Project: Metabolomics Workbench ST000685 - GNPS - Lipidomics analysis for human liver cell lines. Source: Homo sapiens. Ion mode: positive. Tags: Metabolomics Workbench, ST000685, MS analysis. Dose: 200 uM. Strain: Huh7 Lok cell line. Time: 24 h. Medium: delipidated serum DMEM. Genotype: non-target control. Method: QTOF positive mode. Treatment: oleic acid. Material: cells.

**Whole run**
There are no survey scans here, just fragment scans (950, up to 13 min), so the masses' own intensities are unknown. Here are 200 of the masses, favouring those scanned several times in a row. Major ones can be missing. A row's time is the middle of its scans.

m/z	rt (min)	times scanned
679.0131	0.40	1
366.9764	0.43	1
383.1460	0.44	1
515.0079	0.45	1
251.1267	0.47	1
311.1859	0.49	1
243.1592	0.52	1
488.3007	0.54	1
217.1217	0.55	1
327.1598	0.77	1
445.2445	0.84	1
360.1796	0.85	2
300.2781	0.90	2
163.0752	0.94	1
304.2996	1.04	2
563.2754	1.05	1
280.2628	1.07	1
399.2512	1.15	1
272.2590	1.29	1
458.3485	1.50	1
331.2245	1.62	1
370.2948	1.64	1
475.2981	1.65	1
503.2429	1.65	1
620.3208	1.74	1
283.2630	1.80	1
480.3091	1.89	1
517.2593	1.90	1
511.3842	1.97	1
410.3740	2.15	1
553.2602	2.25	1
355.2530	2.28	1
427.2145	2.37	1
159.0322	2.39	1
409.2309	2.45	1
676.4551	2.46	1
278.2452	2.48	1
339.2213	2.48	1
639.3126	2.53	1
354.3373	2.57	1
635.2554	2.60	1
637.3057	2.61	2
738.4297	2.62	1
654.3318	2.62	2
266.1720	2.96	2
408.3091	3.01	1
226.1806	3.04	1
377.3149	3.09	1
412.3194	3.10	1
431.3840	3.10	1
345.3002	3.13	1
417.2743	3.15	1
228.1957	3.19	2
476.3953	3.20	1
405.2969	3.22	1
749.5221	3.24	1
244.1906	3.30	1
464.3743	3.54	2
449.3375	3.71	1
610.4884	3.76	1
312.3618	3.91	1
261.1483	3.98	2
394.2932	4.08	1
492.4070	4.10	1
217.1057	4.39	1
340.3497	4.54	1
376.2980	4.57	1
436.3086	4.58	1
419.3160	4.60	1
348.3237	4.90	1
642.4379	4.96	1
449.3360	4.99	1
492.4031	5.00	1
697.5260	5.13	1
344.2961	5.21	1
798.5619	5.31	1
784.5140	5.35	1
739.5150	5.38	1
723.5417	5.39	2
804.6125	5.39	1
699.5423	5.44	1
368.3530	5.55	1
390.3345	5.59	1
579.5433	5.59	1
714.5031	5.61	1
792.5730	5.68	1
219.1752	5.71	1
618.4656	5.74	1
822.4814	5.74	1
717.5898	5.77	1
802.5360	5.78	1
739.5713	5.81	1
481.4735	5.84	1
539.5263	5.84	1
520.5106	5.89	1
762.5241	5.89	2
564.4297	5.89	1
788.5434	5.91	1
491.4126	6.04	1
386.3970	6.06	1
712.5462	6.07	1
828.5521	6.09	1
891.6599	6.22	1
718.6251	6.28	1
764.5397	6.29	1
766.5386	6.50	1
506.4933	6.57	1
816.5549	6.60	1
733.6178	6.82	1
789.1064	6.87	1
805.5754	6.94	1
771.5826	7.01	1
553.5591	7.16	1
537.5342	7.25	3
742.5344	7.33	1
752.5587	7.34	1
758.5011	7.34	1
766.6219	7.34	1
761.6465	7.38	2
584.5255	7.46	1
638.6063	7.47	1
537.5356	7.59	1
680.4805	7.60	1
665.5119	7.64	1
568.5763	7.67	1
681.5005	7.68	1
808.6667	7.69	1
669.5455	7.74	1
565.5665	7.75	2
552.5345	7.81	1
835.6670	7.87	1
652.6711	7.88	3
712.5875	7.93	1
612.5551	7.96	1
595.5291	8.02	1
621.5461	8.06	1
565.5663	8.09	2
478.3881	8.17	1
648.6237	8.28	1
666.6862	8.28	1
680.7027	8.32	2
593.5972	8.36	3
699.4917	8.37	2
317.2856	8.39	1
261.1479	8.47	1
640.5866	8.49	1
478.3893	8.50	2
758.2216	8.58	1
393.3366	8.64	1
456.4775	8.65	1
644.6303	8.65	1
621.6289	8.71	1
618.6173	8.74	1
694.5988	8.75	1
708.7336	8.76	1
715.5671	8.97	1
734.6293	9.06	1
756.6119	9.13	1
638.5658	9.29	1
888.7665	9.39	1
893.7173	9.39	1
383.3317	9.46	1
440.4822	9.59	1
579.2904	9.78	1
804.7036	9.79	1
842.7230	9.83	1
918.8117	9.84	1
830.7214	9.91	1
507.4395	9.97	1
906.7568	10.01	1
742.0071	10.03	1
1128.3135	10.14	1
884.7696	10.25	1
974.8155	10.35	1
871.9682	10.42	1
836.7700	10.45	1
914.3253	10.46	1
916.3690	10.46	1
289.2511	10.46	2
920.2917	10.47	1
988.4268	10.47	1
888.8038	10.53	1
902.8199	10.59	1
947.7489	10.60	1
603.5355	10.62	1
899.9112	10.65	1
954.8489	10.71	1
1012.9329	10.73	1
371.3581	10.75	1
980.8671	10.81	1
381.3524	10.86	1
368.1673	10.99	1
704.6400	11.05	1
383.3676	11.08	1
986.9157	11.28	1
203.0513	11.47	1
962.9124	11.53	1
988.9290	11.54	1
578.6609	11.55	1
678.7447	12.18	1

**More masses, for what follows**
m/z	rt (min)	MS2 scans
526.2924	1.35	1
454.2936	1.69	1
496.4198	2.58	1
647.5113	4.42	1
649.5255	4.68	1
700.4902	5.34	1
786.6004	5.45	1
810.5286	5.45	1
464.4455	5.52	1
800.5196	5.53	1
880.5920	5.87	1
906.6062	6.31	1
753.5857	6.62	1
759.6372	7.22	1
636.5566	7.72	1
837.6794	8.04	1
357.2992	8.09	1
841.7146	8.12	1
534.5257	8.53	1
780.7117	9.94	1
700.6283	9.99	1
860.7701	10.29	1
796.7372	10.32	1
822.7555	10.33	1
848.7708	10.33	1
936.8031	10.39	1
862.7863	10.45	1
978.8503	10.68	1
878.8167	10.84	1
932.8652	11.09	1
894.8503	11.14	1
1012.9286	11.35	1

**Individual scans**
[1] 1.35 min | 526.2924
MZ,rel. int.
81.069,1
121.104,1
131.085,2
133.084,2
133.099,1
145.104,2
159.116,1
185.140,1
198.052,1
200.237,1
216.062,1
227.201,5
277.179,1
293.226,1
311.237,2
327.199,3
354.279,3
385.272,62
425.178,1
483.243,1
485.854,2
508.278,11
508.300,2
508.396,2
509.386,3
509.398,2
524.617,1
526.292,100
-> [M+H]+ of LPE 22:6, C27H44NO7P (rule-based lipid annotation).
Peak assignments:
227.201 C14H27O2+
354.279 C24H36NO+
385.272 C25H37O3+
508.278 C27H43NO6P+
526.292 C27H45NO7P+ precursor

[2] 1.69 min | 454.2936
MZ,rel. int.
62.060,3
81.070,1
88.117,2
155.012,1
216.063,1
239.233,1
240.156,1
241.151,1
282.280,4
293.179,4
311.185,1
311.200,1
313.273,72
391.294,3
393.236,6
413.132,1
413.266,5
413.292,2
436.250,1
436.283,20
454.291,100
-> lysophosphatidylethanolamine; LPE 16:0; C21H44NO7P; [M+H]+.
Peak assignments:
313.273 C19H37O3+
393.236 C19H38O6P+
413.266 C19H42O7P+
436.283 C21H43NO6P+
454.291 C21H45NO7P+ precursor

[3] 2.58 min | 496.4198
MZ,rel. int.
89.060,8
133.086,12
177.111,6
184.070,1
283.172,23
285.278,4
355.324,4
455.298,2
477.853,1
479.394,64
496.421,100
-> [M+NH4]+ of C26H54O7; a weak lead is 3,6,9,12,15,18-Hexaoxadotriacontan-1-ol, CCCCCCCCCCCCCCOCCOCCOCCOCCOCCOCCO or something close to it. Estimated probability 0.68. Likely class: Organooxygen compounds.
Peak assignments:
479.394 C26H55O7+
496.421 C26H58NO7+ precursor

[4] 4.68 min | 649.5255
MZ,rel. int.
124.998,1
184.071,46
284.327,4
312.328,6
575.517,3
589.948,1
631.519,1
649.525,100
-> Fragments are those of a sphingomyelin. Mass fits SM 30:0;O2, C35H73N2O6P, as [M+H]+.
Peak assignments:
575.517 C34H72O4P+
649.525 C35H74N2O6P+ precursor

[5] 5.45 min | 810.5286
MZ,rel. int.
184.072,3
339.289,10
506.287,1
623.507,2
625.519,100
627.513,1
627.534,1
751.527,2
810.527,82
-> Lipid: PS 38:5 (C44H76NO10P, [M+H]+). Sum composition; the individual chains are not resolved.
Peak assignments:
339.289 C21H39O3+
625.519 C41H69O4+
810.527 C44H77NO10P+ precursor

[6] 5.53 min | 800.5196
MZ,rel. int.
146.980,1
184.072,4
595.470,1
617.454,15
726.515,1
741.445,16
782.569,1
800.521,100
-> A weak lead: PC 36:6, C44H76NO8P, [M+Na]+. Estimated probability 0.60.
Peak assignments:
146.980 C2H5NaO4P+
741.445 C41H67NaO8P+
800.521 C44H76NNaO8P+ precursor

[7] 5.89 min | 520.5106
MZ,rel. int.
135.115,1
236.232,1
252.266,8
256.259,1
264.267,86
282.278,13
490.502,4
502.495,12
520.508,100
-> ceramide; Cer 18:1;O2/16:0; C34H67NO3; [M+H-H2O]+.
Peak assignments:
264.267 C18H34N+
282.278 C18H36NO+
502.495 C34H64NO+
520.508 C34H66NO2+ precursor

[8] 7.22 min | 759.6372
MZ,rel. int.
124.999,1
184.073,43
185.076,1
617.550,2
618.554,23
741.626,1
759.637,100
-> [M+H]+ of SM 38:1;O2, C43H87N2O6P (rule-based lipid annotation).
Peak assignments:
184.073 C5H15NO4P+
618.554 C36H77NO4P+
759.637 C43H88N2O6P+ precursor

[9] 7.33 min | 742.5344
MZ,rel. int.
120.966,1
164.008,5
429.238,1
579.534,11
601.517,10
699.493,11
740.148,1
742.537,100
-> A weak lead: PE 34:0, C39H78NO8P, [M+Na]+. Estimated probability 0.66.
Peak assignments:
164.008 C2H8NNaO4P+
429.238 C20H39NaO6P+
579.534 C37H71O4+
699.493 C37H73NaO8P+
742.537 C39H78NNaO8P+ precursor

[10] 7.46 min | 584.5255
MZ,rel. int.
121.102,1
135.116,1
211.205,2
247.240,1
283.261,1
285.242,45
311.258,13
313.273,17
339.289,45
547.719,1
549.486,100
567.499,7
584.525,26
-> Level 3: DG 32:1 | C35H66O5 | [M+NH4]+.
Peak assignments:
285.242 C17H33O3+
311.258 C19H35O3+
313.273 C19H37O3+
339.289 C21H39O3+
549.486 C35H65O4+
567.499 C35H67O5+
584.525 C35H70NO5+ precursor

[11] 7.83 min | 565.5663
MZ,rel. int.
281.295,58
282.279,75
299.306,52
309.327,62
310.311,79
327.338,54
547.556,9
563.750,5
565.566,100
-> [M+H]+ of C36H72N2O2; a weak lead is N-[2-(hexadecanoylamino)ethyl]octadecanamide, CCCCCCCCCCCCCCCCCC(=O)NCCNC(=O)CCCCCCCCCCCCCCC or something close to it. Estimated probability 0.57. Likely class: Fatty Acyls.
Peak assignments:
281.295 C18H37N2+
282.279 C18H36NO+
299.306 C18H39N2O+
309.327 C20H41N2+
310.311 C20H40NO+
327.338 C20H43N2O+
547.556 C36H71N2O+
565.566 C36H73N2O2+ precursor

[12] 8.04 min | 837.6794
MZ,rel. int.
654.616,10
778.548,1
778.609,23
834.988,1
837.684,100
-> [M+Na]+ of SM 42:1;O2, C47H95N2O6P. Estimated probability 0.94.
Peak assignments:
778.609 C44H86NNaO6P+
837.684 C47H95N2NaO6P+ precursor

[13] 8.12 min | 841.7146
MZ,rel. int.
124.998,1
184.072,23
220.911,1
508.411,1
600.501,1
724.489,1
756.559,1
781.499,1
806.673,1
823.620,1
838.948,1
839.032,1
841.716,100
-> Level 3: SM 44:2;O2 | C49H97N2O6P | [M+H]+. Sum composition; the individual chains are not resolved.
Peak assignments:
184.072 C5H15NO4P+
806.673 C49H93NO5P+
841.716 C49H98N2O6P+ precursor

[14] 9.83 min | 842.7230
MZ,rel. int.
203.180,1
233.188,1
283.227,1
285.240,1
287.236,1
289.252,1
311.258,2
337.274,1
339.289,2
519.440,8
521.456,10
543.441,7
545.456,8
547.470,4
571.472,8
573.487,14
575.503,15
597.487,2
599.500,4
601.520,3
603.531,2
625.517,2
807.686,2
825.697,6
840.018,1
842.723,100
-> [M+NH4]+ of TG 50:5, C53H92O6 (rule-based lipid annotation). Sum composition; the individual chains are not resolved.
Peak assignments:
283.227 C17H31O3+
287.236 C20H31O+
289.252 C20H33O+
311.258 C19H35O3+
339.289 C21H39O3+
519.440 C33H59O4+
521.456 C33H61O4+
543.441 C35H59O4+
545.456 C35H61O4+
547.470 C35H63O4+
571.472 C37H63O4+
573.487 C37H65O4+
575.503 C37H67O4+
597.487 C39H65O4+
599.500 C39H67O4+
601.520 C39H69O4+
603.531 C39H71O4+
625.517 C41H69O4+
807.686 C53H91O5+
825.697 C53H93O6+
842.723 C53H96NO6+ precursor

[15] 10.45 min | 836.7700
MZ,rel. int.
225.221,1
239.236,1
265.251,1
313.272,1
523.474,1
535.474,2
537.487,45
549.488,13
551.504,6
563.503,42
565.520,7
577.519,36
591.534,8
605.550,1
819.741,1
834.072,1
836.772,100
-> Lipid: TG 49:1 (C52H98O6, [M+NH4]+). Sum composition; the individual chains are not resolved.
Peak assignments:
537.487 C34H65O4+
549.488 C35H65O4+
551.504 C35H67O4+
563.503 C36H67O4+
565.520 C36H69O4+
577.519 C37H69O4+
591.534 C38H71O4+
836.772 C52H102NO6+ precursor

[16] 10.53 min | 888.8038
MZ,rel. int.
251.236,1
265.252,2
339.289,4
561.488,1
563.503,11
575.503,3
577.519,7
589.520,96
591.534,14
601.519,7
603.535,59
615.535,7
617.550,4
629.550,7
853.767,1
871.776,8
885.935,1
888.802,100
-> Level 3: TG 53:3 | C56H102O6 | [M+NH4]+.
Peak assignments:
563.503 C36H67O4+
577.519 C37H69O4+
589.520 C38H69O4+
591.534 C38H71O4+
601.519 C39H69O4+
603.535 C39H71O4+
615.535 C40H71O4+
617.550 C40H73O4+
629.550 C41H73O4+
871.776 C56H103O6+
888.802 C56H106NO6+ precursor

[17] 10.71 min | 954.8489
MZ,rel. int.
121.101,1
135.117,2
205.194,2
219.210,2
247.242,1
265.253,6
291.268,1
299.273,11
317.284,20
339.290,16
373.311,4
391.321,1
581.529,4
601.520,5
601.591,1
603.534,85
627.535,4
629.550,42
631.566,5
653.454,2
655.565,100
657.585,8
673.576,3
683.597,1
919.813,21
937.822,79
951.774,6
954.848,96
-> triacylglycerol; TG 58:5; C61H108O6; [M+NH4]+.
Peak assignments:
265.253 C18H33O+
299.273 C22H35+
317.284 C22H37O+
339.290 C21H39O3+
373.311 C25H41O2+
601.520 C39H69O4+
603.534 C39H71O4+
627.535 C41H71O4+
629.550 C41H73O4+
631.566 C41H75O4+
655.565 C43H75O4+
919.813 C61H107O5+
937.822 C61H109O6+
954.848 C61H112NO6+ precursor

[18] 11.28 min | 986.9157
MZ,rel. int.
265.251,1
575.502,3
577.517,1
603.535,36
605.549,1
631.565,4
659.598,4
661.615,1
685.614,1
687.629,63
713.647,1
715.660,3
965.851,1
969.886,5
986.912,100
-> [M+NH4]+ of TG 60:3, C63H116O6 (rule-based lipid annotation).
Peak assignments:
575.502 C37H67O4+
603.535 C39H71O4+
631.565 C41H75O4+
659.598 C43H79O4+
687.629 C45H83O4+
715.660 C47H87O4+
969.886 C63H117O6+
986.912 C63H120NO6+ precursor

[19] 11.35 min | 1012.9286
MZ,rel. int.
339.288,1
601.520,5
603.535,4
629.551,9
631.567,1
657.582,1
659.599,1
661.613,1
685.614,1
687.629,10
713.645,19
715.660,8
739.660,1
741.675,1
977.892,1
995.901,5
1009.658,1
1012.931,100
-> triacylglycerol; TG 62:4; C65H118O6; [M+NH4]+.
Peak assignments:
601.520 C39H69O4+
603.535 C39H71O4+
629.551 C41H73O4+
631.567 C41H75O4+
657.582 C43H77O4+
659.599 C43H79O4+
661.613 C43H81O4+
685.614 C45H81O4+
687.629 C45H83O4+
713.645 C47H85O4+
715.660 C47H87O4+
739.660 C49H87O4+
995.901 C65H119O6+
1012.931 C65H122NO6+ precursor

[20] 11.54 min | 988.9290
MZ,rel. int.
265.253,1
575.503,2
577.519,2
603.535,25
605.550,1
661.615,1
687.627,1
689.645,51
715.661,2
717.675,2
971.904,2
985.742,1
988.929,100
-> Level 3: TG 60:2 | C63H118O6 | [M+NH4]+.
Peak assignments:
577.519 C37H69O4+
603.535 C39H71O4+
689.645 C45H85O4+
717.675 C47H89O4+
988.929 C63H122NO6+ precursor

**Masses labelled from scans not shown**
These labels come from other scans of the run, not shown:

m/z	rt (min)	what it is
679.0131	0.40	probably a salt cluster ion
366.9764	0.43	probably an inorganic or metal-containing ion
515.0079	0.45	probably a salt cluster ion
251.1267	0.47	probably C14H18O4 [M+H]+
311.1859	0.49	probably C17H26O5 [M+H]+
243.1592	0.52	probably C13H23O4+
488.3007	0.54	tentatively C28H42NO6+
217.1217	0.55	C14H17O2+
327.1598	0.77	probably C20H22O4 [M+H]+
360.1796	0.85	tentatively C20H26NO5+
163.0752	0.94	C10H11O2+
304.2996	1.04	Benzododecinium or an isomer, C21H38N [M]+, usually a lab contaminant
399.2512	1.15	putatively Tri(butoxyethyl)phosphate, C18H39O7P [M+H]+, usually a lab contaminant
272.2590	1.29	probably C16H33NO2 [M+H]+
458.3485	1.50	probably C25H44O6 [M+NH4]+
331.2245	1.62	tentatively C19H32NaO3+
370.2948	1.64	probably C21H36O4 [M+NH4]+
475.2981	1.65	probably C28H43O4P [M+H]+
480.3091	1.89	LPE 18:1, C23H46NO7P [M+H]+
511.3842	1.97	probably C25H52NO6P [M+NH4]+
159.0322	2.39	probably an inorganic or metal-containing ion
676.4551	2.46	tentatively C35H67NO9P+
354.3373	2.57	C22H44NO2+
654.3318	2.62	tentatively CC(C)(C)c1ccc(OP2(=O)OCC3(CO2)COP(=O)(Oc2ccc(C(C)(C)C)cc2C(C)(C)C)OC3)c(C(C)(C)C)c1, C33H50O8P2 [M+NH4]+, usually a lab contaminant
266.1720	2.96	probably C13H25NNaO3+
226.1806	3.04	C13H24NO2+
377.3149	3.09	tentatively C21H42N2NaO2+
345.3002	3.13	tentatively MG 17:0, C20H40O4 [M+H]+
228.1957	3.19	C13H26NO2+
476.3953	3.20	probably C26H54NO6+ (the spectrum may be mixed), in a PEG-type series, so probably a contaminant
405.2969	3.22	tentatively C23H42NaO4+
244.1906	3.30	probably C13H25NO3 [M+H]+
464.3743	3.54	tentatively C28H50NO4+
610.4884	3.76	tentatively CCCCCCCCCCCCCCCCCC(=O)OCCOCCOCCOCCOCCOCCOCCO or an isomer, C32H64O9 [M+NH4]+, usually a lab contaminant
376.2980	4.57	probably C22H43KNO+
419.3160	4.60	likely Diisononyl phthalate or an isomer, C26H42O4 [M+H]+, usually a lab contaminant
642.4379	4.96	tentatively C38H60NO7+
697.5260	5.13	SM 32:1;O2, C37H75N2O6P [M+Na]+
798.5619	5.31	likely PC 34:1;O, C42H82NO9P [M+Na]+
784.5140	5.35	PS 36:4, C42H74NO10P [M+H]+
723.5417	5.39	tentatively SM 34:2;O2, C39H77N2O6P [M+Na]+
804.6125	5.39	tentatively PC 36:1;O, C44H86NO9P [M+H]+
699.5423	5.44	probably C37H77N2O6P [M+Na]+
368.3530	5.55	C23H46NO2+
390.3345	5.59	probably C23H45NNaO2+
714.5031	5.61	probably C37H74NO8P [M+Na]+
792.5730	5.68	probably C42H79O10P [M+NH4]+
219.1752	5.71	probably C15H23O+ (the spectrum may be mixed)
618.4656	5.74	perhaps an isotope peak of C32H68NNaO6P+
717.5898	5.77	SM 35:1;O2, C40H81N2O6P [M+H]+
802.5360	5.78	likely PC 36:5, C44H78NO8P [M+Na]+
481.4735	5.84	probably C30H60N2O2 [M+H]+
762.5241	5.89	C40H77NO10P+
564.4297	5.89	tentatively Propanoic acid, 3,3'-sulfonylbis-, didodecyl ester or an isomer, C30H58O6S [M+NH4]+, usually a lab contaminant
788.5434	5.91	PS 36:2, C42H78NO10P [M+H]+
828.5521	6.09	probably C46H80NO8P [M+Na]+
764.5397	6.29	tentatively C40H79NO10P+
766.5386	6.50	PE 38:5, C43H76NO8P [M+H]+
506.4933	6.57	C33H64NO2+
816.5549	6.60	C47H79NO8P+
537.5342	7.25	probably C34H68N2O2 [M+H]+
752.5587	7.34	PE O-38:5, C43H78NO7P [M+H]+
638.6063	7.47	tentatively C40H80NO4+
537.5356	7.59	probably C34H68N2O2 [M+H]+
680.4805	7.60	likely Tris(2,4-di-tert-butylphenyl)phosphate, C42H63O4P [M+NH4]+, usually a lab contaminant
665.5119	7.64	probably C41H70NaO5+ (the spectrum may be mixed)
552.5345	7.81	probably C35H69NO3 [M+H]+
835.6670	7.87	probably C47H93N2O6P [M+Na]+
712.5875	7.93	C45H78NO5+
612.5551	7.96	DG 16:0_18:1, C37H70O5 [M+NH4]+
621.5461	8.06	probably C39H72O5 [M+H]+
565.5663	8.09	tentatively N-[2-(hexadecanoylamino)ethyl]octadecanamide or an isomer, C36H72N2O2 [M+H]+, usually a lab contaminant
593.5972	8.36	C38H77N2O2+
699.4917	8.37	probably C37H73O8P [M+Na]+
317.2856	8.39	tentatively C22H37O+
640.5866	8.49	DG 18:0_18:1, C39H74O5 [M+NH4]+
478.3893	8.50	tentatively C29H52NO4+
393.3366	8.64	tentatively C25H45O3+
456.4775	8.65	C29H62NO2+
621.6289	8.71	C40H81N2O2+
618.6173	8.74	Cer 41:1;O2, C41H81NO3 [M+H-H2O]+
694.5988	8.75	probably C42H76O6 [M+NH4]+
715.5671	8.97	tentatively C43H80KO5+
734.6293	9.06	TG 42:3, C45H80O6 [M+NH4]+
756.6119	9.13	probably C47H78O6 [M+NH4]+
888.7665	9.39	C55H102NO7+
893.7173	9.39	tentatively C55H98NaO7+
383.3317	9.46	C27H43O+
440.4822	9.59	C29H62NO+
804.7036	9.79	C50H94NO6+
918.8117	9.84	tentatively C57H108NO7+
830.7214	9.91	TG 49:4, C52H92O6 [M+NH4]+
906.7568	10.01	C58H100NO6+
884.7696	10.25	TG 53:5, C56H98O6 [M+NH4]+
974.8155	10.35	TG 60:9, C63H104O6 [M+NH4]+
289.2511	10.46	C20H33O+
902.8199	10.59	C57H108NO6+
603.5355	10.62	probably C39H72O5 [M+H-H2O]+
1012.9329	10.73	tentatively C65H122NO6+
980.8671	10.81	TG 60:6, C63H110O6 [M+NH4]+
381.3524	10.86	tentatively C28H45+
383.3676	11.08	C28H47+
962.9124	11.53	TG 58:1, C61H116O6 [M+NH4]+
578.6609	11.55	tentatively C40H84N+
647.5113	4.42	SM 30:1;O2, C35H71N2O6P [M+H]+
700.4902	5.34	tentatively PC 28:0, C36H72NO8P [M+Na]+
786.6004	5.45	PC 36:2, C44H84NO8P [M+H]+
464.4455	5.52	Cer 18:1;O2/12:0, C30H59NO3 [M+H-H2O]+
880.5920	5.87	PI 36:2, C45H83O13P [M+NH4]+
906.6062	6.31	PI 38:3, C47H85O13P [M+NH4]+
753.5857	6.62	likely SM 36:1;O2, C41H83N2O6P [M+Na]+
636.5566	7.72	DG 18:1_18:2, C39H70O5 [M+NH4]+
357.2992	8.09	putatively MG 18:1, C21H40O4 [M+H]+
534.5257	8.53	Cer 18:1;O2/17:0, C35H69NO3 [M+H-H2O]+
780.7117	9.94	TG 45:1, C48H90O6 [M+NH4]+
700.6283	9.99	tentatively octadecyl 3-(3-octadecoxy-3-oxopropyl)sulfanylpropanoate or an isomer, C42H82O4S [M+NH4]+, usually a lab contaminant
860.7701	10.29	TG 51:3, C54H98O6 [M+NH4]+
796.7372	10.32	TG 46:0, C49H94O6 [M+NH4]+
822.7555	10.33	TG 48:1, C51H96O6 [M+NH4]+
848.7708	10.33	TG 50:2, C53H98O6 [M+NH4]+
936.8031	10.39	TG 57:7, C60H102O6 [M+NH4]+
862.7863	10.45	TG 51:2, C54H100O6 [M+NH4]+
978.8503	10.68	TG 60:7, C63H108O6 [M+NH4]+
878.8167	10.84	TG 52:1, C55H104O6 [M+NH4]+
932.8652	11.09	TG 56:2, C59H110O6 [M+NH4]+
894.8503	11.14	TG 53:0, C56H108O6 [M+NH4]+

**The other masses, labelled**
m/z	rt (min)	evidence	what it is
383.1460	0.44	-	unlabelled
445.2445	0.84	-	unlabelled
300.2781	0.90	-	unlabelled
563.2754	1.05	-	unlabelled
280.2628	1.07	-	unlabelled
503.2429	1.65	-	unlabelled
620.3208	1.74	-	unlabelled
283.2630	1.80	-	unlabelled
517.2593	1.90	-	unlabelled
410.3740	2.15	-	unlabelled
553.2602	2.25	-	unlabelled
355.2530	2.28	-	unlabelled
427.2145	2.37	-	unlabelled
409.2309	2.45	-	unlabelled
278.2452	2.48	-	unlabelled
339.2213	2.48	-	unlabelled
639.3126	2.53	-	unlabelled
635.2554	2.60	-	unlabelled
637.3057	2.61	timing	probably [M+H]+ of the molecule that gives 654.3318 (C33H50O8P2), usually a lab contaminant
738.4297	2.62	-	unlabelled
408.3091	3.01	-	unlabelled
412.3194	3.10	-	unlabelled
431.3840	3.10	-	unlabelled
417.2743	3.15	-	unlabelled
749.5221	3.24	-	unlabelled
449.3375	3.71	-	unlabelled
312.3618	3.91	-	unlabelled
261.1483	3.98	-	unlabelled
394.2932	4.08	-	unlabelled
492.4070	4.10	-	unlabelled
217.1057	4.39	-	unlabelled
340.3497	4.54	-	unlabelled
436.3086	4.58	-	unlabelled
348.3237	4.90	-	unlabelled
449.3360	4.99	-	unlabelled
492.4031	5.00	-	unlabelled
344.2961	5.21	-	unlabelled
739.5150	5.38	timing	probably [M+K]+ of the molecule that gives 723.5417 (tentatively SM 34:2;O2)
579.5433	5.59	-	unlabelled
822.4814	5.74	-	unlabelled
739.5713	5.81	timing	probably [M+Na]+ of the molecule that gives 717.5898 (SM 35:1;O2)
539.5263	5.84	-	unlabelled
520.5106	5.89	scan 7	Cer 18:1;O2/16:0, C34H67NO3 [M+H-H2O]+
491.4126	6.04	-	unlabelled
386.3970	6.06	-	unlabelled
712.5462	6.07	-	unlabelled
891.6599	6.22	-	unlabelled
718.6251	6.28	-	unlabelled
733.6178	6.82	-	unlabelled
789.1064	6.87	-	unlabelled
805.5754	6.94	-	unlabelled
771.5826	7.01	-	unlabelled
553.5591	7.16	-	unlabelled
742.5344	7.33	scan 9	tentatively PE 34:0, C39H78NO8P [M+Na]+
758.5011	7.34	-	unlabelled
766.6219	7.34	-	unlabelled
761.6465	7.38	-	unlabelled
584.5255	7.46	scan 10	DG 32:1, C35H66O5 [M+NH4]+
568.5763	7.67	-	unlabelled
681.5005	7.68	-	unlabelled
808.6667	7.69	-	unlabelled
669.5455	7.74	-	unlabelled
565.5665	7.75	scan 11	tentatively N-[2-(hexadecanoylamino)ethyl]octadecanamide or an isomer, C36H72N2O2 [M+H]+, usually a lab contaminant
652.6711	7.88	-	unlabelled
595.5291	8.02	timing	probably [M+H]+ of the molecule that gives 612.5551 (DG 16:0_18:1)
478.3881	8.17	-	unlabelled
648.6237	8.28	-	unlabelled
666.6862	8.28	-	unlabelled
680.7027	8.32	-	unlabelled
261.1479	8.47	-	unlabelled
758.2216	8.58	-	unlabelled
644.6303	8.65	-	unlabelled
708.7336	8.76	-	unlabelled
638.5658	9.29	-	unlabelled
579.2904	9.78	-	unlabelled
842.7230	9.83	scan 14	TG 50:5, C53H92O6 [M+NH4]+
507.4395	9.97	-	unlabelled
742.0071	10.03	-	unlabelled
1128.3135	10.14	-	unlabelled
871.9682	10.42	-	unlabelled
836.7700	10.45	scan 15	TG 49:1, C52H98O6 [M+NH4]+
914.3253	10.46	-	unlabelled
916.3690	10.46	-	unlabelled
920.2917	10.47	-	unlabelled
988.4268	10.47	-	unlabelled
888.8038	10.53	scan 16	TG 53:3, C56H102O6 [M+NH4]+
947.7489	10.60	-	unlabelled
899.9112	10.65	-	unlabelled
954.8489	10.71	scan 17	TG 58:5, C61H108O6 [M+NH4]+
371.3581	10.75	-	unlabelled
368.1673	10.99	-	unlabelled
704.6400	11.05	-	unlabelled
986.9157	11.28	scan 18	TG 60:3, C63H116O6 [M+NH4]+
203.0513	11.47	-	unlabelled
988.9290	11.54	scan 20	TG 60:2, C63H118O6 [M+NH4]+
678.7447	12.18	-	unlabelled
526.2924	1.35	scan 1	LPE 22:6, C27H44NO7P [M+H]+
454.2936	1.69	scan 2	LPE 16:0, C21H44NO7P [M+H]+
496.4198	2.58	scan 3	tentatively 3,6,9,12,15,18-Hexaoxadotriacontan-1-ol or an isomer, C26H54O7 [M+NH4]+, usually a lab contaminant
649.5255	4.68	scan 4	SM 30:0;O2, C35H73N2O6P [M+H]+
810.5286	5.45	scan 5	PS 38:5, C44H76NO10P [M+H]+
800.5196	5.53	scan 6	tentatively PC 36:6, C44H76NO8P [M+Na]+
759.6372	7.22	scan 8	SM 38:1;O2, C43H87N2O6P [M+H]+
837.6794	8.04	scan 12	SM 42:1;O2, C47H95N2O6P [M+Na]+
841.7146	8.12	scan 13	SM 44:2;O2, C49H97N2O6P [M+H]+
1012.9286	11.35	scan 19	TG 62:4, C65H118O6 [M+NH4]+

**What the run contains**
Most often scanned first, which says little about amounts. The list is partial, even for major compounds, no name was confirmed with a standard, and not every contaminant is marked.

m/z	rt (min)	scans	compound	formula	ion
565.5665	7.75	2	tentatively N-[2-(hexadecanoylamino)ethyl]octadecanamide or an isomer, usually a lab contaminant	C36H72N2O2	[M+H]+
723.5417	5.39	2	tentatively SM 34:2;O2	C39H77N2O6P	[M+Na]+
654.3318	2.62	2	tentatively CC(C)(C)c1ccc(OP2(=O)OCC3(CO2)COP(=O)(Oc2ccc(C(C)(C)C)cc2C(C)(C)C)OC3)c(C(C)(C)C)c1, usually a lab contaminant	C33H50O8P2	[M+NH4]+
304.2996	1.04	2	Benzododecinium or an isomer, usually a lab contaminant	C21H38N	[M]+
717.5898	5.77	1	SM 35:1;O2	C40H81N2O6P	[M+H]+
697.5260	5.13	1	SM 32:1;O2	C37H75N2O6P	[M+Na]+
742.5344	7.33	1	tentatively PE 34:0	C39H78NO8P	[M+Na]+
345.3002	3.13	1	tentatively MG 17:0	C20H40O4	[M+H]+
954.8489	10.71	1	TG 58:5	C61H108O6	[M+NH4]+
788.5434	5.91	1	PS 36:2	C42H78NO10P	[M+H]+
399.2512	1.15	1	putatively Tri(butoxyethyl)phosphate, usually a lab contaminant	C18H39O7P	[M+H]+
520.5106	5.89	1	Cer 18:1;O2/16:0	C34H67NO3	[M+H-H2O]+
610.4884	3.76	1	tentatively CCCCCCCCCCCCCCCCCC(=O)OCCOCCOCCOCCOCCOCCOCCO or an isomer, usually a lab contaminant	C32H64O9	[M+NH4]+
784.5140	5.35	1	PS 36:4	C42H74NO10P	[M+H]+
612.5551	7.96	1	DG 16:0_18:1	C37H70O5	[M+NH4]+
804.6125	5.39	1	tentatively PC 36:1;O	C44H86NO9P	[M+H]+
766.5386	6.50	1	PE 38:5	C43H76NO8P	[M+H]+
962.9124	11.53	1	TG 58:1	C61H116O6	[M+NH4]+
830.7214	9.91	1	TG 49:4	C52H92O6	[M+NH4]+
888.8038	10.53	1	TG 53:3	C56H102O6	[M+NH4]+
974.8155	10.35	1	TG 60:9	C63H104O6	[M+NH4]+
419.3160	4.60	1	likely Diisononyl phthalate or an isomer, usually a lab contaminant	C26H42O4	[M+H]+
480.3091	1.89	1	LPE 18:1	C23H46NO7P	[M+H]+
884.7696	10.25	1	TG 53:5	C56H98O6	[M+NH4]+
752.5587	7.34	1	PE O-38:5	C43H78NO7P	[M+H]+
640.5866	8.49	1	DG 18:0_18:1	C39H74O5	[M+NH4]+
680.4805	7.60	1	likely Tris(2,4-di-tert-butylphenyl)phosphate, usually a lab contaminant	C42H63O4P	[M+NH4]+
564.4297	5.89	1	tentatively Propanoic acid, 3,3'-sulfonylbis-, didodecyl ester or an isomer, usually a lab contaminant	C30H58O6S	[M+NH4]+
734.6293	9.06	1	TG 42:3	C45H80O6	[M+NH4]+
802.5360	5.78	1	likely PC 36:5	C44H78NO8P	[M+Na]+
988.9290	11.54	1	TG 60:2	C63H118O6	[M+NH4]+
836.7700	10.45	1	TG 49:1	C52H98O6	[M+NH4]+
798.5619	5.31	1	likely PC 34:1;O	C42H82NO9P	[M+Na]+
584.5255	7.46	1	DG 32:1	C35H66O5	[M+NH4]+
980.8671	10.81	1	TG 60:6	C63H110O6	[M+NH4]+
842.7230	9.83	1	TG 50:5	C53H92O6	[M+NH4]+
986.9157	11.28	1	TG 60:3	C63H116O6	[M+NH4]+
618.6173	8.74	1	Cer 41:1;O2	C41H81NO3	[M+H-H2O]+
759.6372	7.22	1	SM 38:1;O2	C43H87N2O6P	[M+H]+
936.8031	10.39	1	TG 57:7	C60H102O6	[M+NH4]+
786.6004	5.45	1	PC 36:2	C44H84NO8P	[M+H]+
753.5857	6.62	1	likely SM 36:1;O2	C41H83N2O6P	[M+Na]+
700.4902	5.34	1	tentatively PC 28:0	C36H72NO8P	[M+Na]+
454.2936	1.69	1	LPE 16:0	C21H44NO7P	[M+H]+
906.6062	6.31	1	PI 38:3	C47H85O13P	[M+NH4]+
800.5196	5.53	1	tentatively PC 36:6	C44H76NO8P	[M+Na]+
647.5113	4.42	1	SM 30:1;O2	C35H71N2O6P	[M+H]+
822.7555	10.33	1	TG 48:1	C51H96O6	[M+NH4]+
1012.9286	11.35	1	TG 62:4	C65H118O6	[M+NH4]+
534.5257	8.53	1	Cer 18:1;O2/17:0	C35H69NO3	[M+H-H2O]+
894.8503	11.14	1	TG 53:0	C56H108O6	[M+NH4]+
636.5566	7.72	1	DG 18:1_18:2	C39H70O5	[M+NH4]+
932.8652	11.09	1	TG 56:2	C59H110O6	[M+NH4]+
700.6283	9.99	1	tentatively octadecyl 3-(3-octadecoxy-3-oxopropyl)sulfanylpropanoate or an isomer, usually a lab contaminant	C42H82O4S	[M+NH4]+
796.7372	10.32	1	TG 46:0	C49H94O6	[M+NH4]+
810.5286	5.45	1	PS 38:5	C44H76NO10P	[M+H]+
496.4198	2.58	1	tentatively 3,6,9,12,15,18-Hexaoxadotriacontan-1-ol or an isomer, usually a lab contaminant	C26H54O7	[M+NH4]+
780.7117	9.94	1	TG 45:1	C48H90O6	[M+NH4]+
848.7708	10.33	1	TG 50:2	C53H98O6	[M+NH4]+
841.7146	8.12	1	SM 44:2;O2	C49H97N2O6P	[M+H]+
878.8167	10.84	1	TG 52:1	C55H104O6	[M+NH4]+
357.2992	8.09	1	putatively MG 18:1	C21H40O4	[M+H]+
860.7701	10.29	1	TG 51:3	C54H98O6	[M+NH4]+
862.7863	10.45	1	TG 51:2	C54H100O6	[M+NH4]+
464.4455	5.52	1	Cer 18:1;O2/12:0	C30H59NO3	[M+H-H2O]+
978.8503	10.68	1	TG 60:7	C63H108O6	[M+NH4]+
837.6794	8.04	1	SM 42:1;O2	C47H95N2O6P	[M+Na]+
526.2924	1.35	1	LPE 22:6	C27H44NO7P	[M+H]+
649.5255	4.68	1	SM 30:0;O2	C35H73N2O6P	[M+H]+
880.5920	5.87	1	PI 36:2	C45H83O13P	[M+NH4]+